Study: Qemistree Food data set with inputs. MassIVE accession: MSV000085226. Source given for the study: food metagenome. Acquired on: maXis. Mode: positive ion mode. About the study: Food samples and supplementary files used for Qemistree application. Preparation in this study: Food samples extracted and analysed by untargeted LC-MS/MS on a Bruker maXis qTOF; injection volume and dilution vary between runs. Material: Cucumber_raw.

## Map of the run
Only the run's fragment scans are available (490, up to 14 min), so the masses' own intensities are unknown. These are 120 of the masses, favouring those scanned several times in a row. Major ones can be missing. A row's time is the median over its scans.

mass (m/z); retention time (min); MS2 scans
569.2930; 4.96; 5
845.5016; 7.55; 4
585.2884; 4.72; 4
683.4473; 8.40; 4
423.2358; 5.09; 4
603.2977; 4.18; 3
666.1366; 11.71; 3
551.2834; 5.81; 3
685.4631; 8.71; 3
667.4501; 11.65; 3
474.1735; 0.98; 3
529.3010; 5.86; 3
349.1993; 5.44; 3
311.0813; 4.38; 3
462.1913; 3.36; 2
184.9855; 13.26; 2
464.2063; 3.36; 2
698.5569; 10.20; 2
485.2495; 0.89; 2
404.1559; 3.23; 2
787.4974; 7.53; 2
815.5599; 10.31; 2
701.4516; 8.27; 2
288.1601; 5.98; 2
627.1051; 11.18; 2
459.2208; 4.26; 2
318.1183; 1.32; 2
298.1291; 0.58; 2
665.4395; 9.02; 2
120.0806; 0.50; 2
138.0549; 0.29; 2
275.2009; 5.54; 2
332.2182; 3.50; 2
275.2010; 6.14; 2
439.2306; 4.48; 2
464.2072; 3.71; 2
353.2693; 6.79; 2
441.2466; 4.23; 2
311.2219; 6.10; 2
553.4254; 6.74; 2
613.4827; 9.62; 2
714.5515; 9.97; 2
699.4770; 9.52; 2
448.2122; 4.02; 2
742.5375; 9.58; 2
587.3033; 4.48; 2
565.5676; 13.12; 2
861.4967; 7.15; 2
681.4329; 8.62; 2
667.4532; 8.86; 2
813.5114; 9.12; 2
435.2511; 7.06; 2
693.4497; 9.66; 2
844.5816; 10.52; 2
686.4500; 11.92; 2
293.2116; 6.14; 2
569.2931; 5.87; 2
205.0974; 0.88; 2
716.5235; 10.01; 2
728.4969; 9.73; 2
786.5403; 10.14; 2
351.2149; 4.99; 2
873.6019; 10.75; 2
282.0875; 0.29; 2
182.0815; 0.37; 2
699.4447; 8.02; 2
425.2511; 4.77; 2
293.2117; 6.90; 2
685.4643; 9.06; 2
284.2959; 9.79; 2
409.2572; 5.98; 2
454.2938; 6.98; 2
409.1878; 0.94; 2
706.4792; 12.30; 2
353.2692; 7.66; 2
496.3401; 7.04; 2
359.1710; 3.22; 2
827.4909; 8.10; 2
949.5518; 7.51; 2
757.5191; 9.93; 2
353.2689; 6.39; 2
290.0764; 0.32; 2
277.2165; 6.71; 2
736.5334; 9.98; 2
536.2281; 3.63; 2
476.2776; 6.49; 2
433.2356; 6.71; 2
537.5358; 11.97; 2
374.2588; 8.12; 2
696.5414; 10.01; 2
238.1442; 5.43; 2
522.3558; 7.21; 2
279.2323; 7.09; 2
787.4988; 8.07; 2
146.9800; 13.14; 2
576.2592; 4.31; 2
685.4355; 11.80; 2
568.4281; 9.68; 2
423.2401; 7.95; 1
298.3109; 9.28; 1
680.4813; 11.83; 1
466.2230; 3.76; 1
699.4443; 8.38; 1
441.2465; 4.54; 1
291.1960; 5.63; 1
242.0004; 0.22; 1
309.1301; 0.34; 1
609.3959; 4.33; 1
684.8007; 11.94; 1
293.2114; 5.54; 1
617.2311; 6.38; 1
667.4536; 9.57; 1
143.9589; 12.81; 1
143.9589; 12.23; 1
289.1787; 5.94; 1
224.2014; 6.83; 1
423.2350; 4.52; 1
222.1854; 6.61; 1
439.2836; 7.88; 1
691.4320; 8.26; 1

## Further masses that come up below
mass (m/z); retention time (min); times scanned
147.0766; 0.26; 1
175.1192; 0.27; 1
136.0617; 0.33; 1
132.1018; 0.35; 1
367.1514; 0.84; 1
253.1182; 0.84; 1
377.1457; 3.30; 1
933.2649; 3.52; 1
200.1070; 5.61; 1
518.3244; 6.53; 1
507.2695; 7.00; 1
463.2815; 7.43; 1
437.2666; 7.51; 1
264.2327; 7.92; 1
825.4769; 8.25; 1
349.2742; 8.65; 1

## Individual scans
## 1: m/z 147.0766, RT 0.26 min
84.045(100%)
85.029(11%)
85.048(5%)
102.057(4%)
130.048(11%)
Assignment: Likely Glutamine, NC(=O)CCC(N)C(=O)O (C5H10N2O3, [M+H]+). (p = 0.90). Likely class: Carboxylic acids and derivatives.
Ranked candidates for C5H10N2O3 [M+H]+:
- Glutamine, NC(=O)CCC(N)C(=O)O, p=90%
- none of these, p=10%

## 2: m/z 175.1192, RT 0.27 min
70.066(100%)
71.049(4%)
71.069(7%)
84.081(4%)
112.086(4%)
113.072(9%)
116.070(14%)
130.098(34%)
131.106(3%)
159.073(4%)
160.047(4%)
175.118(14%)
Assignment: Likely Arginine, NC(N)=NCCCC(N)C(=O)O (C6H14N4O2, [M+H]+). (p = 0.84). Likely class: Carboxylic acids and derivatives.
Ranked candidates for C6H14N4O2 [M+H]+:
- Arginine, NC(N)=NCCCC(N)C(=O)O, p=84%
- none of these, p=16%

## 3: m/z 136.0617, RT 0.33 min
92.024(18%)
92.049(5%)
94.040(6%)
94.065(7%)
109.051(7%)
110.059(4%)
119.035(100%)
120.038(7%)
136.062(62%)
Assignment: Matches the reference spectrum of Adenine. Formula C5H5N5, ion [M+H]+, structure Nc1ncnc2[nH]cnc12. Belongs to Organoheterocyclic compounds / Imidazopyrimidines.

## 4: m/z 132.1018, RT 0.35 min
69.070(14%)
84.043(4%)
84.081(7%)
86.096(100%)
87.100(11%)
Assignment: [M+H]+ of C6H13NO2; a weak lead is Leucine, CC(C)CC(N)C(=O)O or something close to it. (p = 0.62) Likely class: Carboxylic acids and derivatives.

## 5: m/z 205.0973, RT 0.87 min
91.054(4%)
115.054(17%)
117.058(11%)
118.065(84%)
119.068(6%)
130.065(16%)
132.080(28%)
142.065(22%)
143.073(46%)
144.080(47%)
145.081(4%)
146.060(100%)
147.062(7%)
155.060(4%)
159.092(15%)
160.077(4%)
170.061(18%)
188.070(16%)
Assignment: C11H12N2O2, seen as [M+H]+. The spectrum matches Tryptophan, NC(Cc1c[nH]c2ccccc12)C(=O)O (MSI level 2). Compound class: Indoles and derivatives.

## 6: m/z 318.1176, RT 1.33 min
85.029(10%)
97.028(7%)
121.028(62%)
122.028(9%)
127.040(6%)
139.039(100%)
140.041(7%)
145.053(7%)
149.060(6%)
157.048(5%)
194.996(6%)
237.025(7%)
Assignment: [M+NH4]+ of C13H16O8; a weak lead is Benzoic acid + 1O, O-Hex, O=C(O)c1ccc(OC2OC(CO)C(O)C(O)C2O)cc1 or something close to it. (p = 0.61). Likely class: Organooxygen compounds.
Ranked candidates for C13H16O8 [M+NH4]+:
- Benzoic acid + 1O, O-Hex, O=C(O)c1ccc(OC2OC(CO)C(O)C(O)C2O)cc1, p=14%
- glucosyl salicylate, O=C(OC1OC(CO)C(O)C(O)C1O)c1ccccc1O, p=4%
- 1-(4-Hydroxybenzoyl)glucose, O=C(OC1OC(CO)C(O)C(O)C1O)c1ccc(O)cc1, p=4%
- none of these, p=78%

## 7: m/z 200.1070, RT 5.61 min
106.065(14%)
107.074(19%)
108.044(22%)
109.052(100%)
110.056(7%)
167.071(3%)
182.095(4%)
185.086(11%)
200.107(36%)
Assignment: [M+H]+ of C13H13NO; a weak lead is 3-(4-methylanilino)phenol, Cc1ccc(Nc2cccc(O)c2)cc1 or something close to it. (p = 0.50) Likely class: Benzene and substituted derivatives.

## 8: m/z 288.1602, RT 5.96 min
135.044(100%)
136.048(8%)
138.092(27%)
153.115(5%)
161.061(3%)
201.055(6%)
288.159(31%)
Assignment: Neutral formula C17H21NO3 ([M+H]+); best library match Piperanine, SMILES O=C(C=CCCc1ccc2c(c1)OCO2)N1CCCCC1. Class: Benzodioxoles.

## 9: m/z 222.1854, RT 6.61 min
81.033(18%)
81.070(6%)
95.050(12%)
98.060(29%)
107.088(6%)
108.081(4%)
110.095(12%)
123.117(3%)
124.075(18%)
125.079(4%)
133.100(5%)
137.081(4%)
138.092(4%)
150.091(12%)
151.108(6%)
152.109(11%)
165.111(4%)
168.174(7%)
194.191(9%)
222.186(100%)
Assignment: Probably FA 10:2 amide of pyrrolidine, C14H23NO, as [M+H]+. (p = 0.81)

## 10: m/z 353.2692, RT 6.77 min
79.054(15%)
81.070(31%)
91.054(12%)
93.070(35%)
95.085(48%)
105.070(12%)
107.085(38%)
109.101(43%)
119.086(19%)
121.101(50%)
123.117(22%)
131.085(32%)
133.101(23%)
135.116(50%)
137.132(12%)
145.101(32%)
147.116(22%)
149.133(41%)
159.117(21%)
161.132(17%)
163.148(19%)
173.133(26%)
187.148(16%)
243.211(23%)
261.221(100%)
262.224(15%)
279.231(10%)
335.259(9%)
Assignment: Lipid MG 18:3 (C21H36O4, [M+H]+); chains and positions are not fixed. (p = 0.93)

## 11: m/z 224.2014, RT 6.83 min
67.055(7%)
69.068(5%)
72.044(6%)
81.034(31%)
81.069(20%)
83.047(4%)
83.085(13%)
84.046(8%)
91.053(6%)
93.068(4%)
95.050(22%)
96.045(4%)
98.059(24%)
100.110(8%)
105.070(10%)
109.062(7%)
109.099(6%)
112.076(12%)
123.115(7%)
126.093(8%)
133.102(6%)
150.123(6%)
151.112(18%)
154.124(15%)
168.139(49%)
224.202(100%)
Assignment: Probably FA 10:2 amide of isobutylamine, C14H25NO, as [M+H]+. (p = 0.76)

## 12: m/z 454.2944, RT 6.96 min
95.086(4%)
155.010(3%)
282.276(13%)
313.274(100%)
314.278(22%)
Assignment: Lipid: LPE 16:0 (C21H44NO7P, [M+H]+).

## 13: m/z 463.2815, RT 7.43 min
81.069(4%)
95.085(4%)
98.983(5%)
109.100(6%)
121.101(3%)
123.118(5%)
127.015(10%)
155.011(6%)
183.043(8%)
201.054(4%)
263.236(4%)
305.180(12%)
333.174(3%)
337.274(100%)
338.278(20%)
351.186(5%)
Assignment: [M+H]+ of C23H43O7P; a weak lead is CCCCCC=CCC=CCCCCCCCC(=O)OCC(O)COP(=O)(O)OCC or something close to it. (p = 0.52). Likely class: Glycerophospholipids.
Ranked candidates for C23H43O7P [M+H]+:
- CCCCCC=CCC=CCCCCCCCC(=O)OCC(O)COP(=O)(O)OCC, p=41%
- CCCCCC=CCC=CCCCCCCCC(=O)OC(CO)COP(=O)(O)OCC (in silico), p=5%
- none of these, p=54%

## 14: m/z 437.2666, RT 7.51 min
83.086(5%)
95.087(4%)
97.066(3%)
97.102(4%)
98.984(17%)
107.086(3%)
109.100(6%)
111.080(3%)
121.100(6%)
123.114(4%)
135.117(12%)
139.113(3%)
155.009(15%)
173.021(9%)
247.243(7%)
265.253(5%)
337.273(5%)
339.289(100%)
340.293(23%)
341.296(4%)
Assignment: Tentative: LPA 18:1 (C21H41O7P, [M+H]+). Belongs to lysophosphatidic acid.

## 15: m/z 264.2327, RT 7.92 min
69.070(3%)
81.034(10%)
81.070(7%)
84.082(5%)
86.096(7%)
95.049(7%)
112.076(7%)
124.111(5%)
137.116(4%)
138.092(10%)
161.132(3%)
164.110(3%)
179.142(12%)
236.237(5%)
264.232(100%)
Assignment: A weak lead: FA 12:2 amide of piperidine, C17H29NO, [M+H]+. (p = 0.72)

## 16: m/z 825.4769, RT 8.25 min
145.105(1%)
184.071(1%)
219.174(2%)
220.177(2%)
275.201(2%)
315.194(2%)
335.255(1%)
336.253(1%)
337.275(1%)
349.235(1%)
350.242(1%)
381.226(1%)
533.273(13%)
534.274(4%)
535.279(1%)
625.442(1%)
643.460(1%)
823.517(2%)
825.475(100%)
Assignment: [M+Na]+ of C45H70O12; a weak lead is arabidopside B, CCC=CCC1C(=O)C=CC1CCCCCCCC(=O)OCC(COC1OC(CO)C(O)C(O)C1O)OC(=O)CCCCCCCC1C=CC(=O)C1CC=CCC or something close to it. (p = 0.57) Likely class: Fatty Acyls.

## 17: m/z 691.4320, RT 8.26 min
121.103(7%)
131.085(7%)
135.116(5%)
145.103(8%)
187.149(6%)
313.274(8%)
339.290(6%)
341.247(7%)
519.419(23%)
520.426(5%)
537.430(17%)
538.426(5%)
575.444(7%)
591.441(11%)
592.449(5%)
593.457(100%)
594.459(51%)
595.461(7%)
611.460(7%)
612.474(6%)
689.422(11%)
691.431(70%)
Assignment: Probably PA 34:4, C37H65O8P, as [M+Na]+. (p = 0.73)

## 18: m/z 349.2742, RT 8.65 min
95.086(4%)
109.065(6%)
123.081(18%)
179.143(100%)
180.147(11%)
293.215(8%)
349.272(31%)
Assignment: [M+H]+ of C22H36O3; a weak lead is 12,15-Epoxy-13,14-dimethyleicosa-10,12,14-trienoic acid, CCCCCc1oc(C=CCCCCCCCCC(=O)O)c(C)c1C or something close to it. (p = 0.50)

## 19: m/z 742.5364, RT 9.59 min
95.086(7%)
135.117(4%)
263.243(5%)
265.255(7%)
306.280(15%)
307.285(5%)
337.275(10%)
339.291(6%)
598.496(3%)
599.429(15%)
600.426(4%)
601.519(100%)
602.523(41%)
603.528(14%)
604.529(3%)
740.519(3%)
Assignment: PE 36:3, C41H76NO8P, [M+H]+; phosphatidylethanolamine by its class-specific fragments.

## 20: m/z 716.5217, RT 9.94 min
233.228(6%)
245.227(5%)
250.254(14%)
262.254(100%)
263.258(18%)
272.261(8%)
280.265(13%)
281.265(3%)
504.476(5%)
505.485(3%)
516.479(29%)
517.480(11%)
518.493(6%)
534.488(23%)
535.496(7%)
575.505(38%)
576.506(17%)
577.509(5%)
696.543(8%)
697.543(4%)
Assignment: phosphatidylethanolamine; PE 34:2; C39H74NO8P; [M+H]+.

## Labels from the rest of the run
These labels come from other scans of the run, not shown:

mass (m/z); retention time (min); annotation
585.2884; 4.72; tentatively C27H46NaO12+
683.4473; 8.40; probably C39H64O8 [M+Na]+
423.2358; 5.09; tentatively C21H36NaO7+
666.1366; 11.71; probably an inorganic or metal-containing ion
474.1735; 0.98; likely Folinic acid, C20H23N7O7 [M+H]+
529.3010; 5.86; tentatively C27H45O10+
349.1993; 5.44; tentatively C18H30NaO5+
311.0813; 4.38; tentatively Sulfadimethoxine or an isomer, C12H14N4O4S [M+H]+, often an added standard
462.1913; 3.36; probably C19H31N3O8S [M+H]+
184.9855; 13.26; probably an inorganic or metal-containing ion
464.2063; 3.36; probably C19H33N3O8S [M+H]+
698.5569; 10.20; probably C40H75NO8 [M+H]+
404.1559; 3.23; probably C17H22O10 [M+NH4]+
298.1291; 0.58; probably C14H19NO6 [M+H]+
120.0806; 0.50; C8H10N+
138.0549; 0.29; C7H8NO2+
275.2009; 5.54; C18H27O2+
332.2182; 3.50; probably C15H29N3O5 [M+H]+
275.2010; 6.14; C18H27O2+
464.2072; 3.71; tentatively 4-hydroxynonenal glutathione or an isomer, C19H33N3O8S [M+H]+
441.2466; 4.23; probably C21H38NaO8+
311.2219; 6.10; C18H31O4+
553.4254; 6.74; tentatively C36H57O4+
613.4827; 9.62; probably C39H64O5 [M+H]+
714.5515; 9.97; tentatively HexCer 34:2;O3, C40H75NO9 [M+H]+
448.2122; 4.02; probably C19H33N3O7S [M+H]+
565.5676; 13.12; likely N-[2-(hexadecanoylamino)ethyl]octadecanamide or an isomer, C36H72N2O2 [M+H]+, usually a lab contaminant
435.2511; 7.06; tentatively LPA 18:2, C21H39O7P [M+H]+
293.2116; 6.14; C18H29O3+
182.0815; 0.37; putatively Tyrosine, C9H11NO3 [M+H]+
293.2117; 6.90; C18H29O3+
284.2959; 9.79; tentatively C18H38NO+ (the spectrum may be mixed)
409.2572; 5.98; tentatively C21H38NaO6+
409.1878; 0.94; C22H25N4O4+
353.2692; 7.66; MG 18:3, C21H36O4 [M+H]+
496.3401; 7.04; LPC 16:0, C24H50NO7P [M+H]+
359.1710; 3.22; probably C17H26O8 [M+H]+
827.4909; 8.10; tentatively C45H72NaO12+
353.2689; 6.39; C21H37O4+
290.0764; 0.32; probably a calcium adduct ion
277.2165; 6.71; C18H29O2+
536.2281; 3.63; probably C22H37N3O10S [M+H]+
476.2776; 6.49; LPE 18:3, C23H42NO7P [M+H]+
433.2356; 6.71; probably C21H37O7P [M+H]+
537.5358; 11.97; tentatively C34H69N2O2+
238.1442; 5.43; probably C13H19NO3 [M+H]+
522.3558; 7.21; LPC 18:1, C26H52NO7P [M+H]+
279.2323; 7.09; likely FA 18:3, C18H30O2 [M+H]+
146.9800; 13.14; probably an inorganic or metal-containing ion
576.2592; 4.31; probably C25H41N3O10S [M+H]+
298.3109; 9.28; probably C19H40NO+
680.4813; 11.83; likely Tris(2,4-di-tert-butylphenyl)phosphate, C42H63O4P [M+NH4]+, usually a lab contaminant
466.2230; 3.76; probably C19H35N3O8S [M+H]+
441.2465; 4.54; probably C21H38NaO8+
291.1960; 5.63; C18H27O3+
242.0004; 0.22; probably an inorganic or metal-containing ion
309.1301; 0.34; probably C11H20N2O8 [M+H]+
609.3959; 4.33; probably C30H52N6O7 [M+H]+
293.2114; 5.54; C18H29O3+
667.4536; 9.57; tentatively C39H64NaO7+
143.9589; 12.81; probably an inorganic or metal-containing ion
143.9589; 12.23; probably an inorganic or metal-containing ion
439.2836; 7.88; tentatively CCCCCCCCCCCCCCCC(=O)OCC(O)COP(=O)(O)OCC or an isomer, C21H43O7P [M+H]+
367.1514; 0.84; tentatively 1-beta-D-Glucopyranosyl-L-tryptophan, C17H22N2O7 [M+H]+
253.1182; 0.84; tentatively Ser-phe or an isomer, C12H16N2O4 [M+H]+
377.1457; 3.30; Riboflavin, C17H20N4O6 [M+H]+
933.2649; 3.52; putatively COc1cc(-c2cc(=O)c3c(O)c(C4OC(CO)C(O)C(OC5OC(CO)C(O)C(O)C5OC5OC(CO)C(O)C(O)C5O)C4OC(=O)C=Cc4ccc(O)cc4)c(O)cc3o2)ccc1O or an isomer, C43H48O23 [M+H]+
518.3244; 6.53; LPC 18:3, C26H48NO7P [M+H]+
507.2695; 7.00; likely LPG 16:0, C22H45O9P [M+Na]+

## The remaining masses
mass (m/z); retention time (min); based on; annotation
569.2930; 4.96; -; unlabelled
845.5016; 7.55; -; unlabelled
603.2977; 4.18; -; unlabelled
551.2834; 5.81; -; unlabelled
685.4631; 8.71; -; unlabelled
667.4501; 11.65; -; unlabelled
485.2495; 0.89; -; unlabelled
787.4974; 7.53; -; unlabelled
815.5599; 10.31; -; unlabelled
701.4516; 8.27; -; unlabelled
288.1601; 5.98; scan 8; putatively Piperanine, C17H21NO3 [M+H]+
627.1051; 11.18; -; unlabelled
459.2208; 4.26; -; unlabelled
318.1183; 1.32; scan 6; tentatively Benzoic acid + 1O, O-Hex or an isomer, C13H16O8 [M+NH4]+
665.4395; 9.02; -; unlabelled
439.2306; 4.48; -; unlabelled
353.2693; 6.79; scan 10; MG 18:3, C21H36O4 [M+H]+
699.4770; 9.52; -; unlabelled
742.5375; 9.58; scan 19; PE 36:3, C41H76NO8P [M+H]+
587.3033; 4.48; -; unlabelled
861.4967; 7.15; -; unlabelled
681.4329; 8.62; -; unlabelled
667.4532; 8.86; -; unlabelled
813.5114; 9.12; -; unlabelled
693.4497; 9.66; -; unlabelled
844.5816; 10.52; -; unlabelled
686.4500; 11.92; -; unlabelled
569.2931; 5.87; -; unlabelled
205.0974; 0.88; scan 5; putatively Tryptophan, C11H12N2O2 [M+H]+
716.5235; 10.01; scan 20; PE 34:2, C39H74NO8P [M+H]+
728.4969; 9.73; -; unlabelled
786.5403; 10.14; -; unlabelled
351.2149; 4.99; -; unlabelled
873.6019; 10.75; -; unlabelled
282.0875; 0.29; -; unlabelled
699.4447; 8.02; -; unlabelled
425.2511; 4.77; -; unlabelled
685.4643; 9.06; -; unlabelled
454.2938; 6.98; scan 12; LPE 16:0, C21H44NO7P [M+H]+
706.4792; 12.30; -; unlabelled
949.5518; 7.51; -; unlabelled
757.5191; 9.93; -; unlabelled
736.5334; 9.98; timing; probably [M+Na]+ of the molecule that gives 714.5515 (tentatively HexCer 34:2;O3)
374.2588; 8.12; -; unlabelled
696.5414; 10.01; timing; probably [M+H-H2O]+ of the molecule that gives 714.5515 (tentatively HexCer 34:2;O3)
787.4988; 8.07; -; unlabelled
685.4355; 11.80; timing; probably [M+Na]+ of the molecule that gives 680.4813 (likely Tris(2,4-di-tert-butylphenyl)phosphate), usually a lab contaminant
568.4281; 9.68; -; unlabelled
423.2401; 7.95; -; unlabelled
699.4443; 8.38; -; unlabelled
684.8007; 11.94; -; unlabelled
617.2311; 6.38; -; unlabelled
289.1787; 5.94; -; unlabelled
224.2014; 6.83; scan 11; likely FA 10:2 amide of isobutylamine, C14H25NO [M+H]+
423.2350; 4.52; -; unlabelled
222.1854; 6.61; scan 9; likely FA 10:2 amide of pyrrolidine, C14H23NO [M+H]+
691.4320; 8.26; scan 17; likely PA 34:4, C37H65O8P [M+Na]+
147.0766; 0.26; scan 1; likely Glutamine, C5H10N2O3 [M+H]+
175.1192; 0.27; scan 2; likely Arginine, C6H14N4O2 [M+H]+
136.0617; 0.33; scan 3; putatively Adenine, C5H5N5 [M+H]+
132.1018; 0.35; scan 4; tentatively Leucine or an isomer, C6H13NO2 [M+H]+
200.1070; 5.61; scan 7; tentatively 3-(4-methylanilino)phenol or an isomer, C13H13NO [M+H]+
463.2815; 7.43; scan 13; tentatively CCCCCC=CCC=CCCCCCCCC(=O)OCC(O)COP(=O)(O)OCC or an isomer, C23H43O7P [M+H]+
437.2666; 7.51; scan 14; tentatively LPA 18:1 or an isomer, C21H41O7P [M+H]+
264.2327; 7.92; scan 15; tentatively FA 12:2 amide of piperidine, C17H29NO [M+H]+
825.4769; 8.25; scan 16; tentatively arabidopside B or an isomer, C45H70O12 [M+Na]+
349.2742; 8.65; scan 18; tentatively 12,15-Epoxy-13,14-dimethyleicosa-10,12,14-trienoic acid or an isomer, C22H36O3 [M+H]+

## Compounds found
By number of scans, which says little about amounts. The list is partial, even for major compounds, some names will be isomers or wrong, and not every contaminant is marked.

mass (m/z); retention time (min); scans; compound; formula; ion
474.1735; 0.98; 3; likely Folinic acid; C20H23N7O7; [M+H]+
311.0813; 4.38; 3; tentatively Sulfadimethoxine or an isomer, often an added standard; C12H14N4O4S; [M+H]+
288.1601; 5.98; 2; putatively Piperanine; C17H21NO3; [M+H]+
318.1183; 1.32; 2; tentatively Benzoic acid + 1O, O-Hex or an isomer; C13H16O8; [M+NH4]+
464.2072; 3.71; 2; tentatively 4-hydroxynonenal glutathione or an isomer; C19H33N3O8S; [M+H]+
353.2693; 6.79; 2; MG 18:3; C21H36O4; [M+H]+
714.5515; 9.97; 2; tentatively HexCer 34:2;O3; C40H75NO9; [M+H]+
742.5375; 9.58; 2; PE 36:3; C41H76NO8P; [M+H]+
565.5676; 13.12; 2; likely N-[2-(hexadecanoylamino)ethyl]octadecanamide or an isomer, usually a lab contaminant; C36H72N2O2; [M+H]+
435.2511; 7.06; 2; tentatively LPA 18:2; C21H39O7P; [M+H]+
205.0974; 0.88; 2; putatively Tryptophan; C11H12N2O2; [M+H]+
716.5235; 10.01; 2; PE 34:2; C39H74NO8P; [M+H]+
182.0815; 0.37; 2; putatively Tyrosine; C9H11NO3; [M+H]+
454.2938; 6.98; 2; LPE 16:0; C21H44NO7P; [M+H]+
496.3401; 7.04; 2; LPC 16:0; C24H50NO7P; [M+H]+
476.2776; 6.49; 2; LPE 18:3; C23H42NO7P; [M+H]+
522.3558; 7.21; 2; LPC 18:1; C26H52NO7P; [M+H]+
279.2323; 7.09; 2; likely FA 18:3; C18H30O2; [M+H]+
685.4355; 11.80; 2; likely Tris(2,4-di-tert-butylphenyl)phosphate, usually a lab contaminant; C42H63O4P; probably [M+Na]+
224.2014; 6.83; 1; likely FA 10:2 amide of isobutylamine; C14H25NO; [M+H]+
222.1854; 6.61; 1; likely FA 10:2 amide of pyrrolidine; C14H23NO; [M+H]+
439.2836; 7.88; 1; tentatively CCCCCCCCCCCCCCCC(=O)OCC(O)COP(=O)(O)OCC or an isomer; C21H43O7P; [M+H]+
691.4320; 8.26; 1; likely PA 34:4; C37H65O8P; [M+Na]+
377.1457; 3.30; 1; Riboflavin; C17H20N4O6; [M+H]+
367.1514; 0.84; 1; tentatively 1-beta-D-Glucopyranosyl-L-tryptophan; C17H22N2O7; [M+H]+
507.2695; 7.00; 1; likely LPG 16:0; C22H45O9P; [M+Na]+
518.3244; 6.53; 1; LPC 18:3; C26H48NO7P; [M+H]+
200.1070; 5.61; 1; tentatively 3-(4-methylanilino)phenol or an isomer; C13H13NO; [M+H]+
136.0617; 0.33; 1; putatively Adenine; C5H5N5; [M+H]+
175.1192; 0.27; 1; likely Arginine; C6H14N4O2; [M+H]+
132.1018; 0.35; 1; tentatively Leucine or an isomer; C6H13NO2; [M+H]+
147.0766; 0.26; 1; likely Glutamine; C5H10N2O3; [M+H]+
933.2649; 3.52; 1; putatively COc1cc(-c2cc(=O)c3c(O)c(C4OC(CO)C(O)C(OC5OC(CO)C(O)C(O)C5OC5OC(CO)C(O)C(O)C5O)C4OC(=O)C=Cc4ccc(O)cc4)c(O)cc3o2)ccc1O or an isomer; C43H48O23; [M+H]+
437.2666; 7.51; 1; tentatively LPA 18:1 or an isomer; C21H41O7P; [M+H]+
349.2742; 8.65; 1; tentatively 12,15-Epoxy-13,14-dimethyleicosa-10,12,14-trienoic acid or an isomer; C22H36O3; [M+H]+
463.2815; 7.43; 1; tentatively CCCCCC=CCC=CCCCCCCCC(=O)OCC(O)COP(=O)(O)OCC or an isomer; C23H43O7P; [M+H]+
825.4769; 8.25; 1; tentatively arabidopside B or an isomer; C45H70O12; [M+Na]+
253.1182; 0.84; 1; tentatively Ser-phe or an isomer; C12H16N2O4; [M+H]+
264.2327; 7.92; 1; tentatively FA 12:2 amide of piperidine; C17H29NO; [M+H]+